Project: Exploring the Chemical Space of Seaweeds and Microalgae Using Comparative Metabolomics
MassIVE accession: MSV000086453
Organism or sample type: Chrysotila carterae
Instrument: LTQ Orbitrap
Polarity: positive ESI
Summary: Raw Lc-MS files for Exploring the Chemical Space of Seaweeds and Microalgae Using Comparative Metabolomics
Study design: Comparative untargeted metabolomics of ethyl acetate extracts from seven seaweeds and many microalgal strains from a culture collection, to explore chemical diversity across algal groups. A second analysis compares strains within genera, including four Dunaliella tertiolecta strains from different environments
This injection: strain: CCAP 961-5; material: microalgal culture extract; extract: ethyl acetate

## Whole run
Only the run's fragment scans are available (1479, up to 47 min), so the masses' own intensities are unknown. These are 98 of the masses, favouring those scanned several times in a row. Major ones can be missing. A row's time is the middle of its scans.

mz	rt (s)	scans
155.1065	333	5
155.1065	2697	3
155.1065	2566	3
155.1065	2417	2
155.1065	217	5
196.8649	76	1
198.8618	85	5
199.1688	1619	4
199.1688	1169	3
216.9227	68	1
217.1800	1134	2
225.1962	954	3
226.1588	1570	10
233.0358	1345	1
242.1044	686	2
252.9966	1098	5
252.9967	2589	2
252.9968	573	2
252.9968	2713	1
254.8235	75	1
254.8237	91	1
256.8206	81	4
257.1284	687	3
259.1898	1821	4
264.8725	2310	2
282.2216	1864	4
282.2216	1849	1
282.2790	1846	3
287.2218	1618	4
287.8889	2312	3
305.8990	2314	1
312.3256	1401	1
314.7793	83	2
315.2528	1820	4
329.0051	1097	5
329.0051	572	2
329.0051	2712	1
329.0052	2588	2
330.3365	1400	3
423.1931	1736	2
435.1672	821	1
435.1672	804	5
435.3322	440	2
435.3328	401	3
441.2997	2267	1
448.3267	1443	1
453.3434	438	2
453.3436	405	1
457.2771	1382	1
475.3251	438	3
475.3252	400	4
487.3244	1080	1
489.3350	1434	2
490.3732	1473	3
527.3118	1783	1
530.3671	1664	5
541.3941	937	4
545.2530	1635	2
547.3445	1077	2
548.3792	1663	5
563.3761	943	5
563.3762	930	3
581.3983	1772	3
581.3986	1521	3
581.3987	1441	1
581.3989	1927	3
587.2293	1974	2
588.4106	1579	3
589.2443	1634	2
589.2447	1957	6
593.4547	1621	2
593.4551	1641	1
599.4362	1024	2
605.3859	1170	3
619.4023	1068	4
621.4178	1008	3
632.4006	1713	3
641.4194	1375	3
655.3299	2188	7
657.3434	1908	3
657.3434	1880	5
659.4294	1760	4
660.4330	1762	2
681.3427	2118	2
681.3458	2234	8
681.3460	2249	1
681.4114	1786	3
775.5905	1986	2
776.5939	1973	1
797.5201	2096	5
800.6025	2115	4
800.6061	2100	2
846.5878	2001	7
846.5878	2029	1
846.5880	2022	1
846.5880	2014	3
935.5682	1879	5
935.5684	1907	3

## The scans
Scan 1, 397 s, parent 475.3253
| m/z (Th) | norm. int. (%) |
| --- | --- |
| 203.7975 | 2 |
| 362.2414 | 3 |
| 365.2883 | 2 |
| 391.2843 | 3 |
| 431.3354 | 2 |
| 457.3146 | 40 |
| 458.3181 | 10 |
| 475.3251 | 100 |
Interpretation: Likely formula C24H44N4O4 ([M+Na]+, ion C24H44N4NaO4+).
Assigned peaks: 362.2414 C18H33N3NaO3+; 365.2883 C18H38N4NaO2+; 431.3354 C23H44N4NaO2+ loss of CO2; 457.3146 C24H42N4NaO3+ loss of H2O; 475.3251 C24H44N4NaO4+ precursor
Possible structures for C24H44N4O4 [M+Na]+ (probability): O=C1CCCCCNC(=O)CCCCCNC(=O)CCCCCNC(=O)CCCCCN1, p=0.25; CC(C)CC1NC(=O)C(CC(C)C)NC(=O)C(CC(C)C)NC(=O)C(CC(C)C)NC1=O, p=0.16; O=C1CCCCC(=O)NCCCCCCNC(=O)CCCCC(=O)NCCCCCCN1, p=0.04; not listed, p=0.55

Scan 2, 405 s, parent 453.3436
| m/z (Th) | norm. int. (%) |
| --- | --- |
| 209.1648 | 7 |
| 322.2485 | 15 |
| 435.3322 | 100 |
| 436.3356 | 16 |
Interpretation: Comes out with scan 1, and the two masses fit one molecule, C24H44N4O4, as [M+Na]+ there and [M+H]+ here. Tentatively O=C1CCCCCNC(=O)CCCCCNC(=O)CCCCCNC(=O)CCCCCN1 (C24H44N4O4, [M+H]+). Class: Lactams.
Assigned peaks: 209.1648 C12H21N2O+; 322.2485 C18H32N3O2+; 435.3322 C24H43N4O3+ loss of H2O
Possible structures for C24H44N4O4 [M+H]+ (probability): O=C1CCCCCNC(=O)CCCCCNC(=O)CCCCCNC(=O)CCCCCN1, p=0.64; not listed, p=0.36

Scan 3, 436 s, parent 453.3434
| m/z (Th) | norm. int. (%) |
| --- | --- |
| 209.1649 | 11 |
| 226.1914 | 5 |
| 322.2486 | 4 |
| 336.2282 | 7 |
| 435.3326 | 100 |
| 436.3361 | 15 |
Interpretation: Tentatively O=C1CCCCC(=O)NCCCCCCNC(=O)CCCCC(=O)NCCCCCCN1 (C24H44N4O4, [M+H]+). Class: Lactams.
Assigned peaks: 209.1649 C12H21N2O+; 226.1914 C12H24N3O+; 336.2282 C18H30N3O3+; 435.3326 C24H43N4O3+ loss of H2O
Possible structures for C24H44N4O4 [M+H]+ (probability): O=C1CCCCC(=O)NCCCCCCNC(=O)CCCCC(=O)NCCCCCCN1, p=0.65; O=C1CCCCCNC(=O)CCCCCNC(=O)CCCCCNC(=O)CCCCCN1, p=0.08; not listed, p=0.27

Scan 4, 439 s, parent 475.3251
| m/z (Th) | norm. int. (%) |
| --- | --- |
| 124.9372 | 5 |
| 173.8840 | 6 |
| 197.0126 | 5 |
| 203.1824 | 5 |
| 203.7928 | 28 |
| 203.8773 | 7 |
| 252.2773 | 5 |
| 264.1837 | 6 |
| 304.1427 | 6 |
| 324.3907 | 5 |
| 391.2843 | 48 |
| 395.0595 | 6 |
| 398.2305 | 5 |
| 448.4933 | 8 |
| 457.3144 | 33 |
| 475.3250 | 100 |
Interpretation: Elutes with scan 3, and the two masses fit one molecule, C24H44N4O4, as [M+H]+ there and [M+Na]+ here. The ion is then C24H44N4NaO4+.
Assigned peaks: 264.1837 C15H24N2O2+•; 457.3144 C24H42N4NaO3+ loss of H2O; 475.3250 C24H44N4NaO4+ precursor
Possible structures for C24H44N4O4 [M+Na]+ (probability): O=C1CCCCCNC(=O)CCCCCNC(=O)CCCCCNC(=O)CCCCCN1, p=0.20; CC(C)CC1NC(=O)C(CC(C)C)NC(=O)C(CC(C)C)NC(=O)C(CC(C)C)NC1=O, p=0.13; O=C1CCCCC(=O)NCCCCCCNC(=O)CCCCC(=O)NCCCCCCN1, p=0.03; not listed, p=0.64

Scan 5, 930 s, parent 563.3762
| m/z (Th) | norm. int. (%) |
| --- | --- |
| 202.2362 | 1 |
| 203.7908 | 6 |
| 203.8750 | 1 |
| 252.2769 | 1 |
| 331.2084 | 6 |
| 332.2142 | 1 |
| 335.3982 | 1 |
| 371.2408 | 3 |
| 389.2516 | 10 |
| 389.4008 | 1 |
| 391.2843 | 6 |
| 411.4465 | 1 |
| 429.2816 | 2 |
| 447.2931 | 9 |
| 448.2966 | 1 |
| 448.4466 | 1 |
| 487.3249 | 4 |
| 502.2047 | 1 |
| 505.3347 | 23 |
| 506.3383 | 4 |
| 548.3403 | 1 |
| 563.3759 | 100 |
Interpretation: Tentatively PPG (9), CC(O)COC(C)COC(C)COC(C)COC(C)COC(C)COC(C)COC(C)COC(C)CO or a related isomer (C27H56O10, [M+Na]+).
Assigned peaks: 331.2084 C15H32NaO6+; 371.2408 C18H36NaO6+; 389.2516 C18H38NaO7+; 391.2843 C24H39O4+; 429.2816 C21H42NaO7+; 447.2931 C21H44NaO8+; 487.3249 C24H48NaO8+ loss of C3H8O2; 505.3347 C24H50NaO9+ loss of C3H6O; 563.3759 C27H56NaO10+ precursor
Possible structures for C27H56O10 [M+Na]+ (probability): PPG (9), CC(O)COC(C)COC(C)COC(C)COC(C)COC(C)COC(C)COC(C)COC(C)CO, p=0.47; not listed, p=0.53

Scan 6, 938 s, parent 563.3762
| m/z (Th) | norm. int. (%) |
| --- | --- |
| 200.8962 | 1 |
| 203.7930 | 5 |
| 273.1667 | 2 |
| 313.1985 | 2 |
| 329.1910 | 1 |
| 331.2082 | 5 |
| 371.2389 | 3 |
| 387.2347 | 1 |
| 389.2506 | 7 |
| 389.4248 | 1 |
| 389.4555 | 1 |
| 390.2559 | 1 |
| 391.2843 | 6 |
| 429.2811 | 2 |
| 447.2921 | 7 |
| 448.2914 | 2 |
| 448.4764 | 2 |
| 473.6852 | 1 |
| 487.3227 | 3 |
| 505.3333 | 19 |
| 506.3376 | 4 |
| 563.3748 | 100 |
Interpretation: Tentatively PPG (9), CC(O)COC(C)COC(C)COC(C)COC(C)COC(C)COC(C)COC(C)COC(C)CO or a related isomer (C27H56O10, [M+Na]+).
Assigned peaks: 273.1667 C12H26NaO5+; 313.1985 C15H30NaO5+; 331.2082 C15H32NaO6+; 387.2347 C18H36NaO7+; 389.2506 C18H38NaO7+; 391.2843 C24H39O4+; 429.2811 C21H42NaO7+; 447.2921 C21H44NaO8+; 487.3227 C24H48NaO8+ loss of C3H8O2; 505.3333 C24H50NaO9+ loss of C3H6O; 563.3748 C27H56NaO10+ precursor
Possible structures for C27H56O10 [M+Na]+ (probability): PPG (9), CC(O)COC(C)COC(C)COC(C)COC(C)COC(C)COC(C)COC(C)COC(C)CO, p=0.47; not listed, p=0.53

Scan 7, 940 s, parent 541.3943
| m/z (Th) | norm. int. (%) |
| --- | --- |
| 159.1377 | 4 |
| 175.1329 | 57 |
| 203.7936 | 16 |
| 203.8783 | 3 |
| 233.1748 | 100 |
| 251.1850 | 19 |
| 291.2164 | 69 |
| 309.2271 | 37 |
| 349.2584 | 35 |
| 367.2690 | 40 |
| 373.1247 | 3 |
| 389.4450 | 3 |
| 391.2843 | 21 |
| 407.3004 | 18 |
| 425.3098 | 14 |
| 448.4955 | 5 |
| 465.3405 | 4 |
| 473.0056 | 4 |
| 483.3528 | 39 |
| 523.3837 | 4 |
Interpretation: Likely PPG (9), CC(O)COC(C)COC(C)COC(C)COC(C)COC(C)COC(C)COC(C)COC(C)CO (C27H56O10, [M+H]+).
Assigned peaks: 175.1329 C9H19O3+; 233.1748 C12H25O4+; 251.1850 C12H27O5+; 291.2164 C15H31O5+; 309.2271 C15H33O6+; 349.2584 C18H37O6+; 367.2690 C18H39O7+; 407.3004 C21H43O7+; 425.3098 C21H45O8+; 483.3528 C24H51O9+ loss of C3H6O; 523.3837 C27H55O9+ loss of H2O
Possible structures for C27H56O10 [M+H]+ (probability): PPG (9), CC(O)COC(C)COC(C)COC(C)COC(C)COC(C)COC(C)COC(C)COC(C)CO, p=0.74; not listed, p=0.26

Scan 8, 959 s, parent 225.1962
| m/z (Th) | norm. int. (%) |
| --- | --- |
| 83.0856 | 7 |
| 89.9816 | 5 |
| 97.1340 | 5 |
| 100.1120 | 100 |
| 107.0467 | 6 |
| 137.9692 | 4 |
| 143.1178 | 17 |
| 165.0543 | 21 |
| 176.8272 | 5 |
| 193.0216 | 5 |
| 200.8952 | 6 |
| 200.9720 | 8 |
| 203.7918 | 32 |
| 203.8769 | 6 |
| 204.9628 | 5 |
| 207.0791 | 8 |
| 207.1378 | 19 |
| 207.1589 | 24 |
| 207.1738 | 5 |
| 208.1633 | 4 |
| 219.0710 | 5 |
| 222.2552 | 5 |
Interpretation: Best structure, with high confidence: Dicyclohexylurea, O=C(NC1CCCCC1)NC1CCCCC1 (C13H24N2O, [M+H]+). Class: Organic carbonic acids and derivatives. A better scan would help confirm this.
Assigned peaks: 83.0856 C6H11+ (piece *C1CCCCC1); 100.1120 C6H14N+ (piece *NC1CCCCC1); 143.1178 C7H15N2O+ (piece *NC(=O)NC1CCCCC1)
Possible structures for C13H24N2O [M+H]+ (probability): Dicyclohexylurea, O=C(NC1CCCCC1)NC1CCCCC1, p=0.91; not listed, p=0.09

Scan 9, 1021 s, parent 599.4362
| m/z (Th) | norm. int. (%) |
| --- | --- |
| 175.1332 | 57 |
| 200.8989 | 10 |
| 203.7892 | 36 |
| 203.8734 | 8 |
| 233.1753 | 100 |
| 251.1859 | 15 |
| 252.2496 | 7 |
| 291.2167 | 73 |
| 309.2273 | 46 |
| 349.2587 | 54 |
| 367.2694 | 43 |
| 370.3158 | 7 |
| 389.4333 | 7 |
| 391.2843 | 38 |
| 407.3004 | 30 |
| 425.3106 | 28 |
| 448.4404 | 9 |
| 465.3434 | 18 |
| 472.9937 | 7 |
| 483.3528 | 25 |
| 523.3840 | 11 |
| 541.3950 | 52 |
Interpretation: Tentatively PPG (10), CC(O)COC(C)COC(C)COC(C)COC(C)COC(C)COC(C)COC(C)COC(C)COC(C)CO (C30H62O11, [M+H]+). Class: Organooxygen compounds.
Assigned peaks: 175.1332 C9H19O3+; 233.1753 C12H25O4+; 251.1859 C12H27O5+; 291.2167 C15H31O5+; 309.2273 C15H33O6+; 349.2587 C18H37O6+; 367.2694 C18H39O7+; 407.3004 C21H43O7+; 425.3106 C21H45O8+; 465.3434 C24H49O8+; 483.3528 C24H51O9+; 523.3840 C27H55O9+ loss of C3H8O2; 541.3950 C27H57O10+ loss of C3H6O
Possible structures for C30H62O11 [M+H]+ (probability): PPG (10), CC(O)COC(C)COC(C)COC(C)COC(C)COC(C)COC(C)COC(C)COC(C)COC(C)CO, p=0.67; not listed, p=0.33

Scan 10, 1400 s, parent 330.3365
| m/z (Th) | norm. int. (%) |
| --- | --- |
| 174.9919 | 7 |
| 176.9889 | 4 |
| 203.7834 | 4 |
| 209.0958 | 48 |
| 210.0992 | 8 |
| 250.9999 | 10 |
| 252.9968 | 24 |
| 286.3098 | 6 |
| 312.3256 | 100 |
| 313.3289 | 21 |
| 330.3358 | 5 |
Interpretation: Likely formula C20H43NO2 ([M+H]+, ion C20H44NO2+). Some main peaks are unassigned, so the spectrum may be mixed.

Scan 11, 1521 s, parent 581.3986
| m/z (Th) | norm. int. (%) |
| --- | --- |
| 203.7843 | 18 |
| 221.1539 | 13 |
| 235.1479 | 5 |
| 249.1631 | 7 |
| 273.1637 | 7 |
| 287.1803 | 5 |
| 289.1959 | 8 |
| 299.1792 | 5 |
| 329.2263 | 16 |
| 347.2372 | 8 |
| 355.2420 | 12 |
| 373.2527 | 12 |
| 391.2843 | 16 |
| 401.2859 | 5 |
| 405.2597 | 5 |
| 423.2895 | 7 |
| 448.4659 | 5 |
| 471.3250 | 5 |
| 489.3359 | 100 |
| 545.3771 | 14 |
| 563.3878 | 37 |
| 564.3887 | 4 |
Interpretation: C40H53O3+ fits the precursor's mass; [M+H]+ of C40H52O3. Structure not assigned.
Assigned peaks: 221.1539 C14H21O2+; 235.1479 C18H19+; 249.1631 C19H21+; 273.1637 C21H21+; 287.1803 C22H23+; 289.1959 C22H25+; 299.1792 C23H23+; 329.2263 C25H29+; 347.2372 C25H31O+; 355.2420 C27H31+; 373.2527 C27H33O+; 423.2895 C28H39O3+; 471.3250 C33H43O2+; 489.3359 C33H45O3+ loss of C7H8; 545.3771 C40H49O+ loss of 2 H2O; 563.3878 C40H51O2+ loss of H2O

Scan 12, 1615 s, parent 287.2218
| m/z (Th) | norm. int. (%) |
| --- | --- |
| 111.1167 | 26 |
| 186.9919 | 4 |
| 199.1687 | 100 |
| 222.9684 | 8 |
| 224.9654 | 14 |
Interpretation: Likely formula C16H30O4 ([M+H]+, ion C16H31O4+).
Assigned peaks: 111.1167 C8H15+; 199.1687 C12H23O2+ loss of C4H8O2
Possible structures for C16H30O4 [M+H]+ (probability): 2,2,4-Trimethyl-1,3-pentadienol diisobutyrate, CC(C)C(=O)OCC(C)(C)C(OC(=O)C(C)C)C(C)C, p=0.19; CCCOC(=O)C(C)(C)CCC(C)(C)C(=O)OCCC (in silico), p=0.04; dipropyl 2-(2-methylpropyl)-2-propan-2-ylpropanedioate, CCCOC(=O)C(CC(C)C)(C(=O)OCCC)C(C)C, p=0.03; not listed, p=0.74

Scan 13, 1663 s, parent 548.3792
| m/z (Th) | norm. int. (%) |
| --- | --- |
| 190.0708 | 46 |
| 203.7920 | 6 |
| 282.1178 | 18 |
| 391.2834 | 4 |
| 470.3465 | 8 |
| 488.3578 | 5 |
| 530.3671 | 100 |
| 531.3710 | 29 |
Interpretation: Likely formula C28H53NO9 ([M+H]+, ion C28H54NO9+).
Assigned peaks: 190.0708 C7H12NO5+; 282.1178 C10H20NO8+; 470.3465 C26H48NO6+ loss of C2H6O3; 488.3578 C26H50NO7+ loss of C2H4O2; 530.3671 C28H52NO8+ loss of H2O

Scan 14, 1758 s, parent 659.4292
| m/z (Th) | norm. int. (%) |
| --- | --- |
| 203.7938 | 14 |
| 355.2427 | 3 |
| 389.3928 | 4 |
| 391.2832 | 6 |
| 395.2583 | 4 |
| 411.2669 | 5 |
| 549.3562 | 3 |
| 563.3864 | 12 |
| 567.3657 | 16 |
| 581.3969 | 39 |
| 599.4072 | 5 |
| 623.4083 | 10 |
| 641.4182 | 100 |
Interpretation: Best structure, with high confidence: Fucoxanthin, CC(=O)OC1CC(C)(C)C(=C=CC(C)=CC=CC(C)=CC=CC=C(C)C=CC=C(C)C(=O)CC23OC2(C)CC(O)CC3(C)C)C(C)(O)C1 (C42H58O6, [M+H]+).
Assigned peaks: 391.2832 C24H39O4+; 623.4083 C42H55O4+ loss of 2 H2O; 641.4182 C42H57O5+ loss of H2O
Possible structures for C42H58O6 [M+H]+ (probability): Fucoxanthin, CC(=O)OC1CC(C)(C)C(=C=CC(C)=CC=CC(C)=CC=CC=C(C)C=CC=C(C)C(=O)CC23OC2(C)CC(O)CC3(C)C)C(C)(O)C1, p=0.91; not listed, p=0.09

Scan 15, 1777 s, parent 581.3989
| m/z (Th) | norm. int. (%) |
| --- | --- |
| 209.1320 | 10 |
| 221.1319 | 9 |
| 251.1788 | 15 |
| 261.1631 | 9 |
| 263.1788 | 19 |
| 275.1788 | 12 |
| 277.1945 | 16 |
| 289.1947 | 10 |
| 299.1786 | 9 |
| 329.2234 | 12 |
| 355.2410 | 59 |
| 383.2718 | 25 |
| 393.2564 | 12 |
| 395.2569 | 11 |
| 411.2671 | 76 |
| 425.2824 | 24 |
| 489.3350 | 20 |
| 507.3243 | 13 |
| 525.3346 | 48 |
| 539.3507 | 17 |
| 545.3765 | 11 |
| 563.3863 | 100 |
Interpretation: Likely formula C40H52O3 ([M+H]+, ion C40H53O3+). Class: Prenol lipids.
Assigned peaks: 209.1320 C16H17+; 221.1319 C17H17+; 251.1788 C19H23+; 261.1631 C20H21+; 263.1788 C20H23+; 275.1788 C21H23+; 277.1945 C21H25+; 289.1947 C22H25+; 299.1786 C23H23+; 355.2410 C27H31+; 395.2569 C26H35O3+; 411.2671 C30H35O+; 489.3350 C33H45O3+ loss of C7H8; 507.3243 C36H43O2+ loss of C4H10O; 539.3507 C37H47O3+ loss of C3H6; 545.3765 C40H49O+ loss of 2 H2O

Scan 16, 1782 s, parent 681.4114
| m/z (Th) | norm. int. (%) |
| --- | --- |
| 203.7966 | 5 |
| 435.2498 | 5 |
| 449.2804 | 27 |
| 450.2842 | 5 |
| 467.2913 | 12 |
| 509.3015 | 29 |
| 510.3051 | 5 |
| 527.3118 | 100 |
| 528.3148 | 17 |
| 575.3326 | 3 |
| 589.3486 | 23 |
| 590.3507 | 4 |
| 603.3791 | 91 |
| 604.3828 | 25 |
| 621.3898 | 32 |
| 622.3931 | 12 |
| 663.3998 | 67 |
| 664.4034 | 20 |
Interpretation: Tentatively Fucoxanthin, CC(=O)OC1CC(C)(C)C(=C=CC(C)=CC=CC(C)=CC=CC=C(C)C=CC=C(C)C(=O)CC23OC2(C)CC(O)CC3(C)C)C(C)(O)C1 (C42H58O6, [M+Na]+). Class: Prenol lipids.
Assigned peaks: 435.2498 C26H36NaO4+; 449.2804 C31H38NaO+; 467.2913 C31H40NaO2+; 509.3015 C33H42NaO3+; 527.3118 C33H44NaO4+; 589.3486 C35H50NaO6+ loss of C7H8; 603.3791 C40H52NaO3+ loss of C2H6O3; 621.3898 C40H54NaO4+ loss of C2H4O2
Possible structures for C42H58O6 [M+Na]+ (probability): Fucoxanthin, CC(=O)OC1CC(C)(C)C(=C=CC(C)=CC=CC(C)=CC=CC=C(C)C=CC=C(C)C(=O)CC23OC2(C)CC(O)CC3(C)C)C(C)(O)C1, p=0.66; CC(=O)OC1CC(C)(C)C2(C=CC(C)=CC=CC(C)=CC=CC=C(C)C=CC=C(C)C(=O)CC34OC3(C)CC(O)CC4(C)C)OC2(C)C1, p=0.03; not listed, p=0.31

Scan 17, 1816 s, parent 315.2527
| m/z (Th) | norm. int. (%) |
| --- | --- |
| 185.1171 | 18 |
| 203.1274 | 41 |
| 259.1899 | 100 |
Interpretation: Likely Dibutyl sebacate, CCCCOC(=O)CCCCCCCCC(=O)OCCCC (C18H34O4, [M+H]+). Class: Fatty Acyls.
Assigned peaks: 185.1171 C10H17O3+; 203.1274 C10H19O4+; 259.1899 C14H27O4+ (piece *OC(=O)CCCCCCCCC(=O)OCCCC)
Possible structures for C18H34O4 [M+H]+ (probability): Dibutyl sebacate, CCCCOC(=O)CCCCCCCCC(=O)OCCCC, p=0.87; not listed, p=0.13

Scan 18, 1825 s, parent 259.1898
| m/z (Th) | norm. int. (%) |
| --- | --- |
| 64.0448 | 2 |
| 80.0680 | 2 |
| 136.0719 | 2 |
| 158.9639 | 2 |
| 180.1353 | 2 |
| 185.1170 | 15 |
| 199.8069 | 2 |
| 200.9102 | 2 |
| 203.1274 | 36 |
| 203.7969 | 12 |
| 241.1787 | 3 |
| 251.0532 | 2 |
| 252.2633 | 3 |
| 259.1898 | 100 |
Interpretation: Likely formula C14H26O4 ([M+H]+, ion C14H27O4+). A better scan would help confirm this.
Assigned peaks: 185.1170 C10H17O3+ loss of C4H10O; 203.1274 C10H19O4+ loss of C4H8; 259.1898 C14H27O4+ precursor
Possible structures for C14H26O4 [M+H]+ (probability): dibutyladipate, CCCCOC(=O)CCCCC(=O)OCCCC, p=0.08; Diisobutyl adipate, CC(C)COC(=O)CCCCC(=O)OCC(C)C, p=0.04; 10-butoxy-10-oxodecanoic acid, CCCCOC(=O)CCCCCCCCC(=O)O (in silico), p=0.03; not listed, p=0.85

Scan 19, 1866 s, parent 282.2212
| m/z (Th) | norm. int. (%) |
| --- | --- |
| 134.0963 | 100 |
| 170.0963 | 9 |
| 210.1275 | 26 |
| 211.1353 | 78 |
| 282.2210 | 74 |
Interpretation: Likely formula C20H27N ([M+H]+, ion C20H28N+). Class: Benzene and substituted derivatives.
Assigned peaks: 134.0963 C9H12N+; 170.0963 C12H12N+; 210.1275 C15H16N+ loss of C5H12; 211.1353 C15H17N+•; 282.2210 C20H28N+ precursor
Possible structures for C20H27N [M+H]+ (probability): N-phenyl-4-(2,4,4-trimethylpentan-2-yl)aniline, CC(C)(C)CC(C)(C)c1ccc(Nc2ccccc2)cc1, p=0.32; DBDPA, CC(C)(C)c1ccc(Nc2ccc(C(C)(C)C)cc2)cc1, p=0.04; not listed, p=0.64

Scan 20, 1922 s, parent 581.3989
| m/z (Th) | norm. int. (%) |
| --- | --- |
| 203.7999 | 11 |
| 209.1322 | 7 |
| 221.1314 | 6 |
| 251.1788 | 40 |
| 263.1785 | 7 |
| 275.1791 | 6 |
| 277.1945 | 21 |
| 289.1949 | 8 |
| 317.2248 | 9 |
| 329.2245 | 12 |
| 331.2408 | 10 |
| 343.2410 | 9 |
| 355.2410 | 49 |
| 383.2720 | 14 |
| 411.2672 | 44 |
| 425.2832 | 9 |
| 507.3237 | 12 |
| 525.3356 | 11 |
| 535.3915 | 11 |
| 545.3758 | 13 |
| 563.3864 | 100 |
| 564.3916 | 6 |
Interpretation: Likely formula C40H52O3 ([M+H]+, ion C40H53O3+).

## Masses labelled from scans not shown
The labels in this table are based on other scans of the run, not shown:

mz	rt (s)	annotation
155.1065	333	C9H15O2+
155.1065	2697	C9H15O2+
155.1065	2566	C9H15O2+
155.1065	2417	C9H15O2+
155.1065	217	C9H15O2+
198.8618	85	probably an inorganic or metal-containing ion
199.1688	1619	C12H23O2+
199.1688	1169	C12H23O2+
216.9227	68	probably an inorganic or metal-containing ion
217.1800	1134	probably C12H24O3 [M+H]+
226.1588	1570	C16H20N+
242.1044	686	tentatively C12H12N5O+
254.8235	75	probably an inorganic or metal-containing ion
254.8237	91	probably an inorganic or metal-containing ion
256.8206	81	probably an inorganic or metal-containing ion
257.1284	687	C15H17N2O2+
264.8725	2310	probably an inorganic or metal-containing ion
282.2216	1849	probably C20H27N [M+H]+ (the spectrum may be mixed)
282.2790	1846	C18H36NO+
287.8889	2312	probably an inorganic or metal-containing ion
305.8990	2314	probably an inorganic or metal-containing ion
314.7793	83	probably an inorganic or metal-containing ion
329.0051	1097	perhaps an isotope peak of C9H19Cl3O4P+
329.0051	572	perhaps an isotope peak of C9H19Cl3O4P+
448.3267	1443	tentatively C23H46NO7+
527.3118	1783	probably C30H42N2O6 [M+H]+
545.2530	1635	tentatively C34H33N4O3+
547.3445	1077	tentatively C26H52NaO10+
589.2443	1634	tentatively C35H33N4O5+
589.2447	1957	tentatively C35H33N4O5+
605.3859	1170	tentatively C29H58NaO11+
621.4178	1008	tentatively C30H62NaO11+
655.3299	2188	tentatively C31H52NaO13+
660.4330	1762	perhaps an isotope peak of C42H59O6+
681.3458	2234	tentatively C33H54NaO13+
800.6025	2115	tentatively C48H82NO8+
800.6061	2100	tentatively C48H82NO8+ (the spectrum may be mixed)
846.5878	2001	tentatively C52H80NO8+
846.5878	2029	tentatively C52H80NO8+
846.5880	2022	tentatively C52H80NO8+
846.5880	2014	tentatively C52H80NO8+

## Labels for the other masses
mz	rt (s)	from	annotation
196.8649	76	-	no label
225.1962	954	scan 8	likely Dicyclohexylurea, C13H24N2O [M+H]+, usually a lab contaminant
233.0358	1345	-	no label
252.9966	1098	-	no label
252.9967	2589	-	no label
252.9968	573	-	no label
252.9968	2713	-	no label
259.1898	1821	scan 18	probably C14H26O4 [M+H]+
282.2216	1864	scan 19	probably C20H27N [M+H]+
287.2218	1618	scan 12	probably C16H30O4 [M+H]+
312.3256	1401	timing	probably [M+H-H2O]+ of the molecule that gives 330.3365 (C20H43NO2)
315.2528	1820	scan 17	likely Dibutyl sebacate, C18H34O4 [M+H]+, usually a lab contaminant
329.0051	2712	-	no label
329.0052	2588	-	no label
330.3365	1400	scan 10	probably C20H43NO2 [M+H]+ (the spectrum may be mixed)
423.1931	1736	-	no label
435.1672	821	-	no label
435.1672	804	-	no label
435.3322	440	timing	probably [M+H-H2O]+ of the molecule that gives 453.3434 (tentatively O=C1CCCCC(=O)NCCCCCCNC(=O)CCCCC(=O)NCCCCCCN1), usually a lab contaminant
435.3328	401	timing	probably [M+H-H2O]+ of the molecule that gives 453.3436 (tentatively O=C1CCCCCNC(=O)CCCCCNC(=O)CCCCCNC(=O)CCCCCN1), usually a lab contaminant
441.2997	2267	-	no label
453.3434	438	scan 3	tentatively O=C1CCCCC(=O)NCCCCCCNC(=O)CCCCC(=O)NCCCCCCN1, C24H44N4O4 [M+H]+, usually a lab contaminant
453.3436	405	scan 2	tentatively O=C1CCCCCNC(=O)CCCCCNC(=O)CCCCCNC(=O)CCCCCN1, C24H44N4O4 [M+H]+, usually a lab contaminant
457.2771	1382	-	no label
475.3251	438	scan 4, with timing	probably [M+Na]+ of the molecule that gives 453.3434 (tentatively O=C1CCCCC(=O)NCCCCCCNC(=O)CCCCC(=O)NCCCCCCN1), usually a lab contaminant
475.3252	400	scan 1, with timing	probably [M+Na]+ of the molecule that gives 453.3436 (tentatively O=C1CCCCCNC(=O)CCCCCNC(=O)CCCCCNC(=O)CCCCCN1), usually a lab contaminant
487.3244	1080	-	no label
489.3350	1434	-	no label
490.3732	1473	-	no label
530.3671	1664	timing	probably [M+H-H2O]+ of the molecule that gives 548.3792 (C28H53NO9)
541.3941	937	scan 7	likely PPG (9), C27H56O10 [M+H]+, usually a lab contaminant
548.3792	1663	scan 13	probably C28H53NO9 [M+H]+
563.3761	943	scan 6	tentatively PPG (9) or an isomer, C27H56O10 [M+Na]+, usually a lab contaminant
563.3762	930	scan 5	tentatively PPG (9) or an isomer, C27H56O10 [M+Na]+, usually a lab contaminant
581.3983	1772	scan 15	probably C40H52O3 [M+H]+
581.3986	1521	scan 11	probably C40H52O3 [M+H]+
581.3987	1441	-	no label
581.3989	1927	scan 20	probably C40H52O3 [M+H]+
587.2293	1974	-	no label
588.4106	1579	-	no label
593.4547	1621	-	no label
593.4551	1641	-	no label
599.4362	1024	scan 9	tentatively PPG (10), C30H62O11 [M+H]+, usually a lab contaminant
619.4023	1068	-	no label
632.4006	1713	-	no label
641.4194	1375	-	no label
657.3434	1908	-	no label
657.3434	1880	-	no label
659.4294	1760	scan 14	Fucoxanthin, C42H58O6 [M+H]+
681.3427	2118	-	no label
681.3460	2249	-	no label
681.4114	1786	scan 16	tentatively Fucoxanthin, C42H58O6 [M+Na]+
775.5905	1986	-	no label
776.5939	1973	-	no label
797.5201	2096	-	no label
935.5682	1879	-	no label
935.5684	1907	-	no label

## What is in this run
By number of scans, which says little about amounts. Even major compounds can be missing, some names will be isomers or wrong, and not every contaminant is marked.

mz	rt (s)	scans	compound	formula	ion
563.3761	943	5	tentatively PPG (9) or an isomer, usually a lab contaminant	C27H56O10	[M+Na]+
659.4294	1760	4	Fucoxanthin	C42H58O6	[M+H]+
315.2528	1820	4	likely Dibutyl sebacate, usually a lab contaminant	C18H34O4	[M+H]+
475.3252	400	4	tentatively O=C1CCCCCNC(=O)CCCCCNC(=O)CCCCCNC(=O)CCCCCN1, usually a lab contaminant	C24H44N4O4	probably [M+Na]+
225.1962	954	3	likely Dicyclohexylurea, usually a lab contaminant	C13H24N2O	[M+H]+
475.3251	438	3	tentatively O=C1CCCCC(=O)NCCCCCCNC(=O)CCCCC(=O)NCCCCCCN1, usually a lab contaminant	C24H44N4O4	probably [M+Na]+
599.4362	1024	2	tentatively PPG (10), usually a lab contaminant	C30H62O11	[M+H]+